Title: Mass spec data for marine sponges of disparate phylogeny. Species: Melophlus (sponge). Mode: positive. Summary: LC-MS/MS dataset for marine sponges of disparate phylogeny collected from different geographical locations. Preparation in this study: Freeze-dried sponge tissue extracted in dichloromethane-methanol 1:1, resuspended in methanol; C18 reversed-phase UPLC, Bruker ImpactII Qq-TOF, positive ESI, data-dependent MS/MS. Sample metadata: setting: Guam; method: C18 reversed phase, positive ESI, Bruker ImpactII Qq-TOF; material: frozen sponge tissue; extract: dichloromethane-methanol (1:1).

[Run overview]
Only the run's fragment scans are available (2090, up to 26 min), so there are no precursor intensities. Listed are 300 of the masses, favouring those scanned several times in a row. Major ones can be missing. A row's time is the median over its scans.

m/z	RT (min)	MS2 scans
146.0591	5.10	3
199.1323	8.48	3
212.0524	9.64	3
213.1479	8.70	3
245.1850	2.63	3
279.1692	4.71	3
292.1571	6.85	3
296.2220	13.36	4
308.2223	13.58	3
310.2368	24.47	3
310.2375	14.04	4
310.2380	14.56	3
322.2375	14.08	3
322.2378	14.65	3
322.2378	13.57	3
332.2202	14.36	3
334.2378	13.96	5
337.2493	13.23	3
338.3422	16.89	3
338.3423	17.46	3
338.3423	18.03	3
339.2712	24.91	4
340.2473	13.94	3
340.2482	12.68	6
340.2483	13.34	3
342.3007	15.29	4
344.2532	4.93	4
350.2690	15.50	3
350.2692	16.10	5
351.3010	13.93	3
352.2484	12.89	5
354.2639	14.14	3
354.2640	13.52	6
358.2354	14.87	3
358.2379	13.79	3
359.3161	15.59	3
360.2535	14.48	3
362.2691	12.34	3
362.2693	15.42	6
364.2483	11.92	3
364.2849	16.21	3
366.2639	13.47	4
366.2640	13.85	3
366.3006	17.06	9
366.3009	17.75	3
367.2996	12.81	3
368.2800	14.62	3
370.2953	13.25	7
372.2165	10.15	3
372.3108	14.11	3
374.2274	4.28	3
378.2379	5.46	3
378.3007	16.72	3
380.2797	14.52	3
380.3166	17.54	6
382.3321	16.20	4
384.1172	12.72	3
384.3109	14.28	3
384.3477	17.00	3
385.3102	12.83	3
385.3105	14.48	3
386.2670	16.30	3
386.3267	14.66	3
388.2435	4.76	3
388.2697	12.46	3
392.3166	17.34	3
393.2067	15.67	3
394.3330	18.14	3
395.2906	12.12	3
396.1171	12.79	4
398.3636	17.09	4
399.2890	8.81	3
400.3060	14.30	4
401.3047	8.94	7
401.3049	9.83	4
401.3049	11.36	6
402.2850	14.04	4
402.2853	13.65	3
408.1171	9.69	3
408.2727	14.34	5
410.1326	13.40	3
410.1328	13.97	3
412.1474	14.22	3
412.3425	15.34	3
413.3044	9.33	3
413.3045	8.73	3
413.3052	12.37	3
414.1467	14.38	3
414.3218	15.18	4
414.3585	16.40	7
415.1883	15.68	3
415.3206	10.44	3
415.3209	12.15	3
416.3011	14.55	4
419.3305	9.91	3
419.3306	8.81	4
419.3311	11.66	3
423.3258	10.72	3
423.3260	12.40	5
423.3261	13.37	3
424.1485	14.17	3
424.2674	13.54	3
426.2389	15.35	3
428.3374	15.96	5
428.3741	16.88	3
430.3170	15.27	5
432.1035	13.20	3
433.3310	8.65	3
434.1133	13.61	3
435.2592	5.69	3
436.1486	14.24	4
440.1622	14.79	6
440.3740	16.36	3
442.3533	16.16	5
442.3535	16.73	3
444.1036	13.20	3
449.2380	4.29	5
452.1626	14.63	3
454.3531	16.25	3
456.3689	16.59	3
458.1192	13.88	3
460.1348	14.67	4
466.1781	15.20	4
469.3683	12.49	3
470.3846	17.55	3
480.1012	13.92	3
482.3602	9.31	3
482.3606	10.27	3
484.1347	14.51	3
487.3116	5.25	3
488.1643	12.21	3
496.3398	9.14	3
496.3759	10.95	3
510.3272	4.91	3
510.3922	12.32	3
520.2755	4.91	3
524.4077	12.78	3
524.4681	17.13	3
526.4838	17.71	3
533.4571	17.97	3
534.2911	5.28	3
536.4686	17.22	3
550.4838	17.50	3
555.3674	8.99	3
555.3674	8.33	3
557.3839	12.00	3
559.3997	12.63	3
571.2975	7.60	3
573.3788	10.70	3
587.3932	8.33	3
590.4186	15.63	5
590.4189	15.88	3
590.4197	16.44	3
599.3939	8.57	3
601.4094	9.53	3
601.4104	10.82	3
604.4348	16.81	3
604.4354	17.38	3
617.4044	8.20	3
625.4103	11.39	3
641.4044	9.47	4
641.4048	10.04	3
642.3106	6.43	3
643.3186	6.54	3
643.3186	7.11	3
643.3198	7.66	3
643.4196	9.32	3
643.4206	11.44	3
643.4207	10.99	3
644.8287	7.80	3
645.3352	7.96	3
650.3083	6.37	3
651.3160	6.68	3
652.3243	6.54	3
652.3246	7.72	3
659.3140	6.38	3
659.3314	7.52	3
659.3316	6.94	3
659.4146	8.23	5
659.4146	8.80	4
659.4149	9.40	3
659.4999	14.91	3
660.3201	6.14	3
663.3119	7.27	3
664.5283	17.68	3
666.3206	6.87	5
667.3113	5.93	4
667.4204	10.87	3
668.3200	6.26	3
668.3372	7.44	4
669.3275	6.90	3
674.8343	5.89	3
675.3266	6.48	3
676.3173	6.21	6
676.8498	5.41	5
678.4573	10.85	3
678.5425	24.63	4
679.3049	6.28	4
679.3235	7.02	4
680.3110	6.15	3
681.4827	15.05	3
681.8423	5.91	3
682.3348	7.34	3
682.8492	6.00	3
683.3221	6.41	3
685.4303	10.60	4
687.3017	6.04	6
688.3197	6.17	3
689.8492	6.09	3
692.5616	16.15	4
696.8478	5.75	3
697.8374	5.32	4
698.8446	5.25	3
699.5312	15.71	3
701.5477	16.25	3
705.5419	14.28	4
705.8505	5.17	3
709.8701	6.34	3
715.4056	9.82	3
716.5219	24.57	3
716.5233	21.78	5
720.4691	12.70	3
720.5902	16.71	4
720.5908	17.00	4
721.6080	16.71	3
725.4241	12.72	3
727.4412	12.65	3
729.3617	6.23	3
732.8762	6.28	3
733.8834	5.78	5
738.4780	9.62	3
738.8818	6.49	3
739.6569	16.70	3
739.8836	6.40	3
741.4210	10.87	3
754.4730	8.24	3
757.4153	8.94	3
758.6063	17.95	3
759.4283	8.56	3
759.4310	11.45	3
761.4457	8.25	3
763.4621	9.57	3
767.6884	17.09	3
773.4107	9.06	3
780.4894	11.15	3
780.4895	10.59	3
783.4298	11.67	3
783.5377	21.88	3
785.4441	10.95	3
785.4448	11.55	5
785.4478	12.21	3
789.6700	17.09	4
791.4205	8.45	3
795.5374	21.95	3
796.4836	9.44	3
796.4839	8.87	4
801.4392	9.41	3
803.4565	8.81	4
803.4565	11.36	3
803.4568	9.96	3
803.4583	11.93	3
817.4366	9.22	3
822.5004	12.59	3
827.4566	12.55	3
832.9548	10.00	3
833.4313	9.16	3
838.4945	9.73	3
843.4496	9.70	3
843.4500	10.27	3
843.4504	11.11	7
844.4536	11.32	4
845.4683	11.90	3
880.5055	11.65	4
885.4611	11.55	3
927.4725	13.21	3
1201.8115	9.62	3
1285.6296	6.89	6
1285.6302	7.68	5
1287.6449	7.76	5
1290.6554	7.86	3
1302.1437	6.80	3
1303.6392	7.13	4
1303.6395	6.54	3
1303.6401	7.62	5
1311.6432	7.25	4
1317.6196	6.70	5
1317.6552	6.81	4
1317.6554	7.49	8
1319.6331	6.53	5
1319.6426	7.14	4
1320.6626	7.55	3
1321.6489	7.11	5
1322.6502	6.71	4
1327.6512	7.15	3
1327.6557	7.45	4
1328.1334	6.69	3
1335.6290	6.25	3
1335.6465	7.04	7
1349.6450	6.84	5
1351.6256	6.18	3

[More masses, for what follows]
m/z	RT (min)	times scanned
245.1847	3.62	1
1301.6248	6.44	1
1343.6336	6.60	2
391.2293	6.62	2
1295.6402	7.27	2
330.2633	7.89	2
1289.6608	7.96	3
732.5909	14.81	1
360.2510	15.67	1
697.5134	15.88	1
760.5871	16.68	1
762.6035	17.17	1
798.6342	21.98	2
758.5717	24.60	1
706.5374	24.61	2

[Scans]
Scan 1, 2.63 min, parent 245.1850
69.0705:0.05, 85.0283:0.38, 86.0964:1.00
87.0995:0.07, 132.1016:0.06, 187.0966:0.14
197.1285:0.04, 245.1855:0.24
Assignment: [M+H]+ of C12H24N2O3; probably H-Ile-Leu-OH, CCC(C)C(N)C(=O)NC(CC(C)C)C(=O)O or a near isomer.
Peak formulas, by exact mass: 69.0705: C5H9+; 85.0283: C4H5O2+; 86.0964: C5H12N+; 132.1016: C6H14NO2+; 197.1285: C10H17N2O2+; 245.1855: C12H25N2O3+ precursor

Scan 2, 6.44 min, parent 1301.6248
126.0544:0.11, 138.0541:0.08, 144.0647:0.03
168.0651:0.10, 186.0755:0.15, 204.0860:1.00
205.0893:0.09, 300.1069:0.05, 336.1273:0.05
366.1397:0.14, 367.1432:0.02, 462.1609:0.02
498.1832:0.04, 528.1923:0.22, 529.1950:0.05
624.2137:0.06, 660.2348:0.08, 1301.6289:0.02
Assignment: [M+H-H2O]+ of C62H98N2O28; a weak lead is Sarasinoside L, CC(=O)NC1C(OC2COC(OC3CCC4(C)C(CCC5=C6C(=O)CC(C(C)CC(=O)C=C(C)C)C6(C)CCC54O)C3(C)C)C(OC3OC(COC4OC(CO)C(O)C(O)C4OC4OC(CO)C(O)C(O)C4O)C(O)C(O)C3NC(C)=O)C2O)OC(CO)C(O)C1O or something close to it. Class: Steroids and steroid derivatives.
Peak formulas, by exact mass: 138.0541: C7H8NO2+; 168.0651: C8H10NO3+; 186.0755: C8H12NO4+; 204.0860: C8H14NO5+; 300.1069: C13H18NO7+; 336.1273: C13H22NO9+; 366.1397: C14H24NO10+; 1301.6289: C62H97N2O27+ precursor

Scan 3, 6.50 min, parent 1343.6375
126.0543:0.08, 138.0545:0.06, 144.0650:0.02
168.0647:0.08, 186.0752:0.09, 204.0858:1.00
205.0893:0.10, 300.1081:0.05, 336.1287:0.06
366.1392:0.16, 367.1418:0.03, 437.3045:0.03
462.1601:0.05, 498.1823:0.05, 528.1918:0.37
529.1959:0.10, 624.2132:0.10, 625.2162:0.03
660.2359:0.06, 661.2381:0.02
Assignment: [M+Na]+ of C62H100N2O28; a weak lead is Sarasinoside H1/I1/O/P/Q/R, CC(=O)NC1C(OC2COC(OC3CCC4(C)C(CCC5=C6C(O)CC(C(C)CC(=O)C=C(C)C)C6(C)CCC54O)C3(C)C)C(OC3OC(COC4OC(CO)C(O)C(O)C4OC4OC(CO)C(O)C(O)C4O)C(O)C(O)C3NC(C)=O)C2O)OC(CO)C(O)C1O or something close to it.
Peak formulas, by exact mass: 138.0545: C7H8NO2+; 168.0647: C8H10NO3+; 186.0752: C8H12NO4+; 300.1081: C13H18NO7+

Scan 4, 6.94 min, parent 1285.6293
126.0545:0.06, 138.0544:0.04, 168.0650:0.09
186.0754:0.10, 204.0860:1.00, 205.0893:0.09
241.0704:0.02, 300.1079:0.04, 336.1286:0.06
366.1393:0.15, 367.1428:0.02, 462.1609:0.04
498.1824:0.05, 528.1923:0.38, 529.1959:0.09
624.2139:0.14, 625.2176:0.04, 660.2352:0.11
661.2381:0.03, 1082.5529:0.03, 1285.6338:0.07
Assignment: [M+H-H2O]+ of C62H98N2O27; a weak lead is Sarasinoside M, CC(=O)NC1C(OC2COC(OC3CCC4(C)C5=CCC6(C)C(=C(CCC4C3(C)C)O5)CCC6C(C)CC(=O)C=C(C)C)C(OC3OC(COC4OC(CO)C(O)C(O)C4OC4OC(CO)C(O)C(O)C4O)C(O)C(O)C3NC(C)=O)C2O)OC(CO)C(O)C1O or something close to it.
Peak formulas, by exact mass: 168.0650: C8H10NO3+; 186.0754: C8H12NO4+; 204.0860: C8H14NO5+; 336.1286: C13H22NO9+; 366.1393: C14H24NO10+; 1285.6338: C62H97N2O26+ precursor

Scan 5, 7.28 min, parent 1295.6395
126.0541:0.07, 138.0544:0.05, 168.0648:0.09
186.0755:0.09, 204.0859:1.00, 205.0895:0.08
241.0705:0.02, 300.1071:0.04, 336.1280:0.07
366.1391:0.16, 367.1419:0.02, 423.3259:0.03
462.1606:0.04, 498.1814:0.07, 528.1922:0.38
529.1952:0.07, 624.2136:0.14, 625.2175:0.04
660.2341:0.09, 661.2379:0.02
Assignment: [M+Na]+ of C62H100N2O25; a weak lead is Sarasinoside G, CC(=O)NC1C(OC2COC(OC3CCC4(C)C5=CCC6(C)C(C(C)CC(=O)C=C(C)C)CCC6(C)C5CCC4C3(C)C)C(OC3OC(COC4OCC(O)C(O)C4OC4OC(CO)C(O)C(O)C4O)C(O)C(O)C3NC(C)=O)C2O)OC(CO)C(O)C1O or something close to it. This ion alone may not settle the call.
Peak formulas, by exact mass: 138.0544: C7H8NO2+; 168.0648: C8H10NO3+; 186.0755: C8H12NO4+

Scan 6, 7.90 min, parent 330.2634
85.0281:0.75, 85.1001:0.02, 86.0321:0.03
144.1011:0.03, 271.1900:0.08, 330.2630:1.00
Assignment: acylcarnitine; CAR 11:0; C18H35NO4; [M+H]+.
Peak formulas, by exact mass: 85.0281: C4H5O2+; 271.1900: C15H27O4+; 330.2630: C18H36NO4+ precursor

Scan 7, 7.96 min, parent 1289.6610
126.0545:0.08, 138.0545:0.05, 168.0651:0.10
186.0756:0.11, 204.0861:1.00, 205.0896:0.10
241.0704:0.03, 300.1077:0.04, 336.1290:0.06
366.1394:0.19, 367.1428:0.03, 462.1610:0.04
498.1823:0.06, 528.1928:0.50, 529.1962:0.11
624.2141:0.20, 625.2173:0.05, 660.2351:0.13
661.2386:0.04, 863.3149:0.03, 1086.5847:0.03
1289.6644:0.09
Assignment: Level 2: Sarasinoside A1 | C62H100N2O26 | [M+H]+ | C1(OC2C(OCC3OC(OC4C(OC5CCC6(C)C7=C(CCC6C5(C)C)C5CCC(C(C)CC(=O)C=C(C)C)C5(C)CC7)OCC(OC5OC(CO)C(O)C(O)C5NC(C)=O)C4O)C(NC(C)=O)C(O)C3O)OC(CO)C(O)C2O)OC(CO)C(O)C(O)C1O Isomers are not excluded.
Peak formulas, by exact mass: 138.0545: C7H8NO2+; 168.0651: C8H10NO3+; 186.0756: C8H12NO4+; 204.0861: C8H14NO5+; 241.0704: C11H13O6+; 300.1077: C13H18NO7+; 336.1290: C13H22NO9+; 366.1394: C14H24NO10+; 462.1610: C19H28NO12+; 1086.5847: C54H88NO21+; 1289.6644: C62H101N2O26+ precursor

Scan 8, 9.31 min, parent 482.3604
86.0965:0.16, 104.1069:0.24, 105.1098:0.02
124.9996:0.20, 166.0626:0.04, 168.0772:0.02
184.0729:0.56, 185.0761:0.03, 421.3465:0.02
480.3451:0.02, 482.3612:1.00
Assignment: C24H52NO6P, seen as [M+H]+: LPC O-16:0.
Peak formulas, by exact mass: 86.0965: C5H12N+; 104.1069: C5H14NO+; 124.9996: C2H6O4P+; 166.0626: C5H13NO3P+; 184.0729: C5H15NO4P+; 482.3612: C24H53NO6P+ precursor

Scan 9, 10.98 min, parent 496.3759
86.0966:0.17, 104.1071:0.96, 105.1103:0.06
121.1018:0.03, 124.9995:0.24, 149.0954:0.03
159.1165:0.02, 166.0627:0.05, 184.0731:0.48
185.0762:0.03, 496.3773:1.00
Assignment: Likely the lipid LPC O-17:0 (C25H54NO6P, [M+H]+).
Peak formulas, by exact mass: 86.0966: C5H12N+; 104.1071: C5H14NO+; 124.9995: C2H6O4P+; 166.0627: C5H13NO3P+; 184.0731: C5H15NO4P+; 496.3773: C25H55NO6P+ precursor

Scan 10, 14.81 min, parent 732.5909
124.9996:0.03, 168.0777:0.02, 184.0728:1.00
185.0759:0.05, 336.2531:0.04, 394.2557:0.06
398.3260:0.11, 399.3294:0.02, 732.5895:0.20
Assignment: Lipid: PC O-33:1 (C41H82NO7P, [M+H]+).
Peak formulas, by exact mass: 184.0728: C5H15NO4P+; 398.3260: C23H44NO4+; 732.5895: C41H83NO7P+ precursor

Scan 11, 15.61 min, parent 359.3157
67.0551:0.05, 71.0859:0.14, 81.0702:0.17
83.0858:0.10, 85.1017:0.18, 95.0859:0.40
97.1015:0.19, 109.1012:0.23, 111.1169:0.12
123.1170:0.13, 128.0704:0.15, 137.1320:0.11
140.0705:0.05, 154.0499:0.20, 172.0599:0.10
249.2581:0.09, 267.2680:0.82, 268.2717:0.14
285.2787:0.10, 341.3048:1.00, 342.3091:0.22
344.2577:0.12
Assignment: Likely the lipid MG 18:0 (C21H42O4, [M+H]+).
Peak formulas, by exact mass: 67.0551: C5H7+; 71.0859: C5H11+; 81.0702: C6H9+; 83.0858: C6H11+; 85.1017: C6H13+; 95.0859: C7H11+; 97.1015: C7H13+; 109.1012: C8H13+; 111.1169: C8H15+; 123.1170: C9H15+; 137.1320: C10H17+; 249.2581: C18H33+; 267.2680: C18H35O+; 285.2787: C18H37O2+; 341.3048: C21H41O3+

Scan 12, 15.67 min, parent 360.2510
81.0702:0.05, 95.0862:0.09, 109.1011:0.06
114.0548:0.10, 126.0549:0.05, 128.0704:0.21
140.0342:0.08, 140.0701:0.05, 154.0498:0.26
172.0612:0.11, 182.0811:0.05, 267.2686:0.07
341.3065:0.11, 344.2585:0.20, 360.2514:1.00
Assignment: [M+Na]+ of C20H35NO3; a weak lead is CCCCCCCCCCCCCC(=O)c1c(O)c(C)n(C)c1O or something close to it. This ion alone may not settle the call.
Peak formulas, by exact mass: 81.0702: C6H9+; 95.0862: C7H11+; 109.1011: C8H13+; 114.0548: C5H8NO2+; 128.0704: C6H10NO2+; 140.0342: C6H6NO3+; 140.0701: C7H10NO2+; 154.0498: C7H8NO3+; 182.0811: C9H12NO3+; 267.2686: C18H35O+; 360.2514: C20H35NNaO3+ precursor

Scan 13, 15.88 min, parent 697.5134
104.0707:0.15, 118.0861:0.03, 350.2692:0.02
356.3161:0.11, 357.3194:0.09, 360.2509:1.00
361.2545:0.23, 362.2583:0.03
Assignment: [2M+Na]+ of C20H35NO3; a weak lead is CCCCCCCCCCCCCC(=O)c1c(O)c(C)n(C)c1O or something close to it. Class: Organooxygen compounds. This ion alone may not settle the call.
Peak formulas, by exact mass: 104.0707: C4H10NO2+; 356.3161: C21H42NO3+

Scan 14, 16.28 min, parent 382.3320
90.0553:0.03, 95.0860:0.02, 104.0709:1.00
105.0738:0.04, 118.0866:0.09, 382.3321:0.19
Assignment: Tentatively the lipid FA 20:1 amide of alanine (C23H43NO3, [M+H]+).
Peak formulas, by exact mass: 104.0709: C4H10NO2+; 118.0866: C5H12NO2+; 382.3321: C23H44NO3+ precursor

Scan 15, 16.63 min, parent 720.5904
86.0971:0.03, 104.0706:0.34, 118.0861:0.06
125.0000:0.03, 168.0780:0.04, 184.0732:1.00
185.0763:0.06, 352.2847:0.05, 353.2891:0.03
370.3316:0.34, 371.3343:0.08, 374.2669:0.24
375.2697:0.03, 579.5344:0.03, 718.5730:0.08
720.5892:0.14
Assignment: Level 3: PC O-32:0 | C40H82NO7P | [M+H]+.
Peak formulas, by exact mass: 104.0706: C4H10NO2+; 118.0861: C5H12NO2+; 184.0732: C5H15NO4P+; 352.2847: C21H38NO3+; 370.3316: C22H44NO3+; 374.2669: C23H36NO3+; 720.5892: C40H83NO7P+ precursor

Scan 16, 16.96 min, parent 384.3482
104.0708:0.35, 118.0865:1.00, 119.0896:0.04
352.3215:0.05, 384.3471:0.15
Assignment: [M+H]+ of C23H45NO3; probably N-Stearoyl valine, CCCCCCCCCCCCCCCCCC(=O)NC(C(=O)O)C(C)C or a near isomer. Class: Carboxylic acids and derivatives.
Peak formulas, by exact mass: 104.0708: C4H10NO2+; 118.0865: C5H12NO2+; 352.3215: C22H42NO2+; 384.3471: C23H46NO3+ precursor

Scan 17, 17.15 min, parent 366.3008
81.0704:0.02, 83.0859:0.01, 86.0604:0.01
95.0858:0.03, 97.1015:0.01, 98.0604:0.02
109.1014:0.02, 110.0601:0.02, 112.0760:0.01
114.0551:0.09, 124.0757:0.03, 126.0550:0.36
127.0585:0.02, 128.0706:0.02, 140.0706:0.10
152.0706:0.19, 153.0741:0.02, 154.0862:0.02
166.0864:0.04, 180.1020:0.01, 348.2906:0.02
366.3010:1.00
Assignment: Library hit: CCCCCCCCCCCCCCCC(=O)c1c(O)c(C)n(C)c1O; C22H39NO3; [M+H]+. Chain, branch and double-bond positions are not determined.
Peak formulas, by exact mass: 81.0704: C6H9+; 83.0859: C6H11+; 86.0604: C4H8NO+; 95.0858: C7H11+; 97.1015: C7H13+; 98.0604: C5H8NO+; 109.1014: C8H13+; 110.0601: C6H8NO+; 112.0760: C6H10NO+; 114.0551: C5H8NO2+; 124.0757: C7H10NO+; 128.0706: C6H10NO2+; 140.0706: C7H10NO2+; 152.0706: C8H10NO2+; 154.0862: C8H12NO2+; 166.0864: C9H12NO2+; 180.1020: C10H14NO2+; 348.2906: C22H38NO2+; 366.3010: C22H40NO3+ precursor

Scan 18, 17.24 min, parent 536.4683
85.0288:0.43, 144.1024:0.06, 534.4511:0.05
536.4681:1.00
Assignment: Tentatively the lipid CAR 26:2 (C33H61NO4, [M+H]+). This scan alone may not settle the call.
Peak formulas, by exact mass: 85.0288: C4H5O2+; 144.1024: C7H14NO2+; 536.4681: C33H62NO4+ precursor

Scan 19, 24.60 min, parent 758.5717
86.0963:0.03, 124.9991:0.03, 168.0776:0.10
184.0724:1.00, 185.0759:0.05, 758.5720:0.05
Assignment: Level 3: PC 34:2 | C42H80NO8P | [M+H]+. Only the total of carbons and double bonds is known.
Peak formulas, by exact mass: 168.0776: C5H15NO3P+; 184.0724: C5H15NO4P+; 758.5720: C42H81NO8P+ precursor

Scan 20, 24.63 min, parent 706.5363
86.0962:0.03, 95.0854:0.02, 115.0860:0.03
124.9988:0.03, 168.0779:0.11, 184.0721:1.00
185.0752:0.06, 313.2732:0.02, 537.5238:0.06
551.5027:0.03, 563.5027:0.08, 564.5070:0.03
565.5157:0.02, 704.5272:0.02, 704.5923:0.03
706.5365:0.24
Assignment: Level 3: PC 30:0 | C38H76NO8P | [M+H]+.
Peak formulas, by exact mass: 168.0779: C5H15NO3P+; 184.0721: C5H15NO4P+; 537.5238: C35H69O3+; 563.5027: C36H67O4+; 706.5365: C38H77NO8P+ precursor

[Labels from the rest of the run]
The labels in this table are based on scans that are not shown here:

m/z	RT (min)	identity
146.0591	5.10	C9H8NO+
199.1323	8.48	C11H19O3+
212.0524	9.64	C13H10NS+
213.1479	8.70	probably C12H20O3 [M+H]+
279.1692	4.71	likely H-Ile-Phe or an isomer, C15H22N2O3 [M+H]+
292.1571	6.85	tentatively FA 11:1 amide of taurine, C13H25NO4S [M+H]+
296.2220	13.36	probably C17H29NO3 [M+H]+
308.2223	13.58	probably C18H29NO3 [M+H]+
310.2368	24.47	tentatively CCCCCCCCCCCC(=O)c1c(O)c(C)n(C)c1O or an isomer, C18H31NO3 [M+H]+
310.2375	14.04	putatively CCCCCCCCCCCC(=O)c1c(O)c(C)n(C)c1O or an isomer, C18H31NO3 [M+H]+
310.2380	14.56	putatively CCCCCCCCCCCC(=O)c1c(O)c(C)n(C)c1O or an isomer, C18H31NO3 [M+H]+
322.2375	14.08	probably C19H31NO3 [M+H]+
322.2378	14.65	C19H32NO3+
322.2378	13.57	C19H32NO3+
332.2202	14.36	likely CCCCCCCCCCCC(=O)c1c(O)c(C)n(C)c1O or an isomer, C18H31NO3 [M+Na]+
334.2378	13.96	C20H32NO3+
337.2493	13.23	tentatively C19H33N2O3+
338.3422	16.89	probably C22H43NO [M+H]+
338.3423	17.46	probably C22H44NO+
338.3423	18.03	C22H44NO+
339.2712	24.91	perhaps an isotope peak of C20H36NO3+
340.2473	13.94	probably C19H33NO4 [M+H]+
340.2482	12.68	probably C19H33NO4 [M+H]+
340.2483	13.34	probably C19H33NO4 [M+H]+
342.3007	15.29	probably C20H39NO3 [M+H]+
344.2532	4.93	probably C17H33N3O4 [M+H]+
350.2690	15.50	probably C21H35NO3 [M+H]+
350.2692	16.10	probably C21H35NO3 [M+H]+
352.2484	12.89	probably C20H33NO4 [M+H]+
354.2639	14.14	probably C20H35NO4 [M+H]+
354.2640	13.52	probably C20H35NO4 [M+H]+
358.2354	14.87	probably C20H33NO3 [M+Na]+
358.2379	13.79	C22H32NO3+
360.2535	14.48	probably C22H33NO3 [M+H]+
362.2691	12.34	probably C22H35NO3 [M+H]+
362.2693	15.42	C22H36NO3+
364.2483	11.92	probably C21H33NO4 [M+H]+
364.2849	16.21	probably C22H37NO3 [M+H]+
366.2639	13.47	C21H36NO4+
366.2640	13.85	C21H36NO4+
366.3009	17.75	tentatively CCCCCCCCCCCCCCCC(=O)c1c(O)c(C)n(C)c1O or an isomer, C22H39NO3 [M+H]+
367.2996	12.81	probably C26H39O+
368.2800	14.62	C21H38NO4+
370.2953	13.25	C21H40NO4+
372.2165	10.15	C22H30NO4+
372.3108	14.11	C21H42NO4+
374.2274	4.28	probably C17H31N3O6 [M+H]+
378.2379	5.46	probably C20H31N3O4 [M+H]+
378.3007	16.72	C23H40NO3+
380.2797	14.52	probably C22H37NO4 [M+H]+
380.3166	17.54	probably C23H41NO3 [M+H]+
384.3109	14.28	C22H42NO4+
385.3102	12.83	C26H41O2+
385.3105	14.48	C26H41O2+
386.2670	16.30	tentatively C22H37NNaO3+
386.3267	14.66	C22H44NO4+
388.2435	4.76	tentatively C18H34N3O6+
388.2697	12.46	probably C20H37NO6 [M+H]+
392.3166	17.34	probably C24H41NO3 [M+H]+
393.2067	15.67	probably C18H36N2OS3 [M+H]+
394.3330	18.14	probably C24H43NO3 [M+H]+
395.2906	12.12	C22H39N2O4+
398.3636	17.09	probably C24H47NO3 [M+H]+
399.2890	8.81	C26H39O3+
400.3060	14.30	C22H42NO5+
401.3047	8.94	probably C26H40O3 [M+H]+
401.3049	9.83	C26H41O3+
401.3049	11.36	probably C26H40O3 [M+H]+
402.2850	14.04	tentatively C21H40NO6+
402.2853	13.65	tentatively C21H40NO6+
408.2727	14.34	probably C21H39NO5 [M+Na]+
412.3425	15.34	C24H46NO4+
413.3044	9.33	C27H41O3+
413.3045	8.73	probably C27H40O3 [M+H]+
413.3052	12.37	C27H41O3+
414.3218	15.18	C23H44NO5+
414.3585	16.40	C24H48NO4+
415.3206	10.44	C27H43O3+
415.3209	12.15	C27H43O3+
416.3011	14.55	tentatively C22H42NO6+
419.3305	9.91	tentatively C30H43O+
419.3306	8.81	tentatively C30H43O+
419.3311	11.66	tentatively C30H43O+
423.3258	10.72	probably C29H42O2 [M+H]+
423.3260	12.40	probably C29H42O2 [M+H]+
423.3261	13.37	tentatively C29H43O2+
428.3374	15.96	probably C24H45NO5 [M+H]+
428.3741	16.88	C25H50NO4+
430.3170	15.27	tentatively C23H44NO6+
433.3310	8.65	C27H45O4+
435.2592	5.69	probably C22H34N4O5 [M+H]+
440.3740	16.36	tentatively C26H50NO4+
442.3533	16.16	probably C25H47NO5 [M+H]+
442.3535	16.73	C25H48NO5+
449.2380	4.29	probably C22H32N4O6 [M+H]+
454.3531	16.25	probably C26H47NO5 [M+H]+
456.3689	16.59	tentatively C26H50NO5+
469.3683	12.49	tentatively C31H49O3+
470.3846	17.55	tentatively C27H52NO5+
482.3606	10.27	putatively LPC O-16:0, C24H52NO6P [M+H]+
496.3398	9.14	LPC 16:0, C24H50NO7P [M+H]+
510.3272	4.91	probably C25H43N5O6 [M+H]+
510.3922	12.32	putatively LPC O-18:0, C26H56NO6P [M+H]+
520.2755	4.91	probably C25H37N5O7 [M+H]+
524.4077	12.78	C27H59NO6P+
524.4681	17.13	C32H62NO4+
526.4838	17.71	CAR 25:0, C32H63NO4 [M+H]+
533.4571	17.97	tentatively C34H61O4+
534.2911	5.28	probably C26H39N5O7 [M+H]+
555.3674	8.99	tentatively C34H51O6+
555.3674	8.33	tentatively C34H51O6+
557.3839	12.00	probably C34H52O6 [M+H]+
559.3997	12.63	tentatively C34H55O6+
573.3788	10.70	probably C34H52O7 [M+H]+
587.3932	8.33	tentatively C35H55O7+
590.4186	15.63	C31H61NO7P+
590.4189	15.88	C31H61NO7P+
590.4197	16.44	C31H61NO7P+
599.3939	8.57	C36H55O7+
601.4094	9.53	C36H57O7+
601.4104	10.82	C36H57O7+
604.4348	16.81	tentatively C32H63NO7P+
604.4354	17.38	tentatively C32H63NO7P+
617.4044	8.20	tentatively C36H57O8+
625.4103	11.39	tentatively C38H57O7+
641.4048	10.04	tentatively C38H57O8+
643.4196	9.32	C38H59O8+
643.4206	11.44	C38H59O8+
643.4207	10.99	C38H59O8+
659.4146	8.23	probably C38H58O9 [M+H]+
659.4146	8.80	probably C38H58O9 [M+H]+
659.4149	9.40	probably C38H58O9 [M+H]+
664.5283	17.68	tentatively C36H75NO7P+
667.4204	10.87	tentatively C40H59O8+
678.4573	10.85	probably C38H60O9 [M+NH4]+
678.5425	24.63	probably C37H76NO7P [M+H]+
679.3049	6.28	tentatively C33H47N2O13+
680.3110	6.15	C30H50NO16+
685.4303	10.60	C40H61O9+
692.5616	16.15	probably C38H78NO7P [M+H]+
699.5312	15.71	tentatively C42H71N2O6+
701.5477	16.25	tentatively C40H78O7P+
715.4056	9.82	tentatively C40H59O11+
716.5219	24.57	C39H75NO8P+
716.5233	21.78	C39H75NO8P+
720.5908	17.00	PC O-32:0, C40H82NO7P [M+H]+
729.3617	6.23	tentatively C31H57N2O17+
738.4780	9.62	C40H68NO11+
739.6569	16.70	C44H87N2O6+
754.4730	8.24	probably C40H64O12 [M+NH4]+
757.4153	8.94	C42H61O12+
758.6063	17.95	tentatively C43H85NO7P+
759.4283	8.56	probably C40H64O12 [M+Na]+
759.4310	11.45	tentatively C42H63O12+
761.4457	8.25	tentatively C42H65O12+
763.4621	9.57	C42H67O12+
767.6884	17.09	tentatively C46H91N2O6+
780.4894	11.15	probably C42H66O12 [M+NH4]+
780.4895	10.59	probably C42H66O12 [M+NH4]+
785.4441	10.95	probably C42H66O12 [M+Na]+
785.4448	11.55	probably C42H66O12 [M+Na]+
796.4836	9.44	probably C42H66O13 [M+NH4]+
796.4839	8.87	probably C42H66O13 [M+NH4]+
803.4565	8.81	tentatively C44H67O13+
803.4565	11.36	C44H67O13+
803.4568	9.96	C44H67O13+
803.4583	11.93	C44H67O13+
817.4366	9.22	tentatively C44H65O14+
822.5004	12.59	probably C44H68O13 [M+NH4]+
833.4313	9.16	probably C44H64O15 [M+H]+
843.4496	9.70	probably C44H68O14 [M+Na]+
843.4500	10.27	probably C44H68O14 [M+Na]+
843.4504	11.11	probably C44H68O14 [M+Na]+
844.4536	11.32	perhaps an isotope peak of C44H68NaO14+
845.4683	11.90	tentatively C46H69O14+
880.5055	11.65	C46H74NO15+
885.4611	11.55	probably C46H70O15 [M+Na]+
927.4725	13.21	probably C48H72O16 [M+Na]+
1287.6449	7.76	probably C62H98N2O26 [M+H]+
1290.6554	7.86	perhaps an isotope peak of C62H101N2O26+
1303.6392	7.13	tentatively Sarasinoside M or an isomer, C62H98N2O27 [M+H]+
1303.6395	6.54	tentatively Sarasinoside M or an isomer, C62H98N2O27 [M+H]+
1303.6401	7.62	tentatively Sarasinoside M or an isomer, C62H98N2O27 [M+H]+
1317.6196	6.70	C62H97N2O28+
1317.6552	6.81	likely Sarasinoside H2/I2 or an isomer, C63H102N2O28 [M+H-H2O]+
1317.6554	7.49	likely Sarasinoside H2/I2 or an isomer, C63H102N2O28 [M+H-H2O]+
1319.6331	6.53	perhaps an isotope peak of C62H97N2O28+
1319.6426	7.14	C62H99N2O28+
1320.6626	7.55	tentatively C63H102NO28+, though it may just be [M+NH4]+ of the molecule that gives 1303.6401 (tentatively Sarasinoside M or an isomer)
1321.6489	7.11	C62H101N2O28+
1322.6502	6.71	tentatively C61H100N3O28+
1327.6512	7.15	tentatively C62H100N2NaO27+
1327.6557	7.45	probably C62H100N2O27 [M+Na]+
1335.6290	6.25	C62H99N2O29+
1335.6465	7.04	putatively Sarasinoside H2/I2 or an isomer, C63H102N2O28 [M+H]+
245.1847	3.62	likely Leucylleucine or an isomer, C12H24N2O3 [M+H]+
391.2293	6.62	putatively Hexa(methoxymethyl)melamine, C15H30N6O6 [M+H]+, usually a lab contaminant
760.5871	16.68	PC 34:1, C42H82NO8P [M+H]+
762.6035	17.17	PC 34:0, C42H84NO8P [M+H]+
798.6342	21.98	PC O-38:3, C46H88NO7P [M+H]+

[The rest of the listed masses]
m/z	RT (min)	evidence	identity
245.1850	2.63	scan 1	likely H-Ile-Leu-OH or an isomer, C12H24N2O3 [M+H]+
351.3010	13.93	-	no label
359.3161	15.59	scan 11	likely MG 18:0, C21H42O4 [M+H]+
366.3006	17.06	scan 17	putatively CCCCCCCCCCCCCCCC(=O)c1c(O)c(C)n(C)c1O or an isomer, C22H39NO3 [M+H]+
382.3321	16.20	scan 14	tentatively FA 20:1 amide of alanine, C23H43NO3 [M+H]+
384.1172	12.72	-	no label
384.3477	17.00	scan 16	likely N-Stearoyl valine or an isomer, C23H45NO3 [M+H]+
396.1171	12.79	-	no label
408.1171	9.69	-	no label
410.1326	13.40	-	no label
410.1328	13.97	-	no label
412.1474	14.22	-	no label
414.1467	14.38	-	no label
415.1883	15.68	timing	probably [M+Na]+ of the molecule that gives 393.2067 (C18H36N2OS3)
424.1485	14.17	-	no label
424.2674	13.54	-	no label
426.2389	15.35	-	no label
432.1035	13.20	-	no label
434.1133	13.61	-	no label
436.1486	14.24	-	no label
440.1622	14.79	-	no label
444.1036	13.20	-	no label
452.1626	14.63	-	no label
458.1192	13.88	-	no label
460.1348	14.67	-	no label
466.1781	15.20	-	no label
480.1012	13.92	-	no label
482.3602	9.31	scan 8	putatively LPC O-16:0, C24H52NO6P [M+H]+
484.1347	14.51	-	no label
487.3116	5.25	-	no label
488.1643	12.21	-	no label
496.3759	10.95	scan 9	likely LPC O-17:0, C25H54NO6P [M+H]+
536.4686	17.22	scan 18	tentatively CAR 26:2, C33H61NO4 [M+H]+
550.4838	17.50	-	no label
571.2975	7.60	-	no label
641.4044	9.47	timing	probably [M+H-H2O]+ of the molecule that gives 659.4149 (C38H58O9)
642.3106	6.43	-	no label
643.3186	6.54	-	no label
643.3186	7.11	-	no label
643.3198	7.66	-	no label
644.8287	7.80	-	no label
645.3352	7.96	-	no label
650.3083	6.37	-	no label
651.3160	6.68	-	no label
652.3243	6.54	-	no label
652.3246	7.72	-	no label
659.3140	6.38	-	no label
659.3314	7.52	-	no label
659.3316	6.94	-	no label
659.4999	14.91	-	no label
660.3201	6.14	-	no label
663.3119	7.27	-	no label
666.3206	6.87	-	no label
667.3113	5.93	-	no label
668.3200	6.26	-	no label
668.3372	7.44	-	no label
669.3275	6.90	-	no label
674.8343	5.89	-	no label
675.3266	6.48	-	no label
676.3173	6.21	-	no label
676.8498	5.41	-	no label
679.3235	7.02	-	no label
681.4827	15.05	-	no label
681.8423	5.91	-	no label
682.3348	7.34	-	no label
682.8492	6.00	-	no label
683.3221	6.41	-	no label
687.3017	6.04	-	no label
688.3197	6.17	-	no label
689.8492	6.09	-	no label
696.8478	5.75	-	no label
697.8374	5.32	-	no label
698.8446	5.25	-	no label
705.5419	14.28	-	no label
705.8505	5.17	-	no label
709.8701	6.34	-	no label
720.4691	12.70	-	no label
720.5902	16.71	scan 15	PC O-32:0, C40H82NO7P [M+H]+
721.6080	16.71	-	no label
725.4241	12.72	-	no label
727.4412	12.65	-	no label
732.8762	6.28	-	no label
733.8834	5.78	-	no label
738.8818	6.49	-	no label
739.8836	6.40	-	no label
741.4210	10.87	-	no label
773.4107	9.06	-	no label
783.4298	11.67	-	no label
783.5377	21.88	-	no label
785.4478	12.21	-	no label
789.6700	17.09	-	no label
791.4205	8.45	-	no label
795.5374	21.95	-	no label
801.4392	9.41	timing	probably [M+Na]+ of the molecule that gives 796.4836 (C42H66O13)
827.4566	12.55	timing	probably [M+Na]+ of the molecule that gives 822.5004 (C44H68O13)
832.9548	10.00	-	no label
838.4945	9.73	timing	probably [M+NH4]+ of the molecule that gives 843.4496 (C44H68O14)
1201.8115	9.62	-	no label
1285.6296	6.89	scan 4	tentatively Sarasinoside M or an isomer, C62H98N2O27 [M+H-H2O]+
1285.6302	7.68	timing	probably [M+H-H2O]+ of the molecule that gives 1303.6401 (tentatively Sarasinoside M or an isomer)
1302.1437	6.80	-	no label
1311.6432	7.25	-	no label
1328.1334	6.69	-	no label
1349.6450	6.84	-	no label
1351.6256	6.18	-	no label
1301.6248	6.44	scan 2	tentatively Sarasinoside L or an isomer, C62H98N2O28 [M+H-H2O]+
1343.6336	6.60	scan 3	tentatively Sarasinoside H1/I1/O/P/Q/R or an isomer, C62H100N2O28 [M+Na]+
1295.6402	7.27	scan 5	tentatively Sarasinoside G or an isomer, C62H100N2O25 [M+Na]+
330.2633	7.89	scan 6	CAR 11:0, C18H35NO4 [M+H]+
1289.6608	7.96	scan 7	putatively Sarasinoside A1 or an isomer, C62H100N2O26 [M+H]+
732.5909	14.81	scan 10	PC O-33:1, C41H82NO7P [M+H]+
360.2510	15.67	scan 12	tentatively CCCCCCCCCCCCCC(=O)c1c(O)c(C)n(C)c1O or an isomer, C20H35NO3 [M+Na]+
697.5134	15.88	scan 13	tentatively CCCCCCCCCCCCCC(=O)c1c(O)c(C)n(C)c1O or an isomer, C20H35NO3 [2M+Na]+
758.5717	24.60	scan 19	PC 34:2, C42H80NO8P [M+H]+
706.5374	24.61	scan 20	PC 30:0, C38H76NO8P [M+H]+

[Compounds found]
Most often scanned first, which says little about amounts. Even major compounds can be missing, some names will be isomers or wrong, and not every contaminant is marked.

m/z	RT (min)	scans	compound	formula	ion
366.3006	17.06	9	putatively CCCCCCCCCCCCCCCC(=O)c1c(O)c(C)n(C)c1O or an isomer	C22H39NO3	[M+H]+
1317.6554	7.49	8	likely Sarasinoside H2/I2 or an isomer	C63H102N2O28	[M+H-H2O]+
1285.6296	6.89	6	tentatively Sarasinoside M or an isomer	C62H98N2O27	[M+H-H2O]+
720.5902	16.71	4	PC O-32:0	C40H82NO7P	[M+H]+
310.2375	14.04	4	putatively CCCCCCCCCCCC(=O)c1c(O)c(C)n(C)c1O or an isomer	C18H31NO3	[M+H]+
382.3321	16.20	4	tentatively FA 20:1 amide of alanine	C23H43NO3	[M+H]+
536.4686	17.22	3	tentatively CAR 26:2	C33H61NO4	[M+H]+
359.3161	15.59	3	likely MG 18:0	C21H42O4	[M+H]+
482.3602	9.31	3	putatively LPC O-16:0	C24H52NO6P	[M+H]+
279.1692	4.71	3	likely H-Ile-Phe or an isomer	C15H22N2O3	[M+H]+
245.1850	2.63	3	likely H-Ile-Leu-OH or an isomer	C12H24N2O3	[M+H]+
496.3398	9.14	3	LPC 16:0	C24H50NO7P	[M+H]+
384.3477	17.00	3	likely N-Stearoyl valine or an isomer	C23H45NO3	[M+H]+
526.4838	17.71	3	CAR 25:0	C32H63NO4	[M+H]+
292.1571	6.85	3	tentatively FA 11:1 amide of taurine	C13H25NO4S	[M+H]+
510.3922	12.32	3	putatively LPC O-18:0	C26H56NO6P	[M+H]+
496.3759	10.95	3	likely LPC O-17:0	C25H54NO6P	[M+H]+
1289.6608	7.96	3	putatively Sarasinoside A1 or an isomer	C62H100N2O26	[M+H]+
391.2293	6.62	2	putatively Hexa(methoxymethyl)melamine, usually a lab contaminant	C15H30N6O6	[M+H]+
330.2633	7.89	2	CAR 11:0	C18H35NO4	[M+H]+
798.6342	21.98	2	PC O-38:3	C46H88NO7P	[M+H]+
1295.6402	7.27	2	tentatively Sarasinoside G or an isomer	C62H100N2O25	[M+Na]+
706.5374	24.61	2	PC 30:0	C38H76NO8P	[M+H]+
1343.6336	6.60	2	tentatively Sarasinoside H1/I1/O/P/Q/R or an isomer	C62H100N2O28	[M+Na]+
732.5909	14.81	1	PC O-33:1	C41H82NO7P	[M+H]+
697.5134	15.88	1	tentatively CCCCCCCCCCCCCC(=O)c1c(O)c(C)n(C)c1O or an isomer	C20H35NO3	[2M+Na]+
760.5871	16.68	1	PC 34:1	C42H82NO8P	[M+H]+
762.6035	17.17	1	PC 34:0	C42H84NO8P	[M+H]+
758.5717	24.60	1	PC 34:2	C42H80NO8P	[M+H]+
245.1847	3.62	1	likely Leucylleucine or an isomer	C12H24N2O3	[M+H]+
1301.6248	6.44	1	tentatively Sarasinoside L or an isomer	C62H98N2O28	[M+H-H2O]+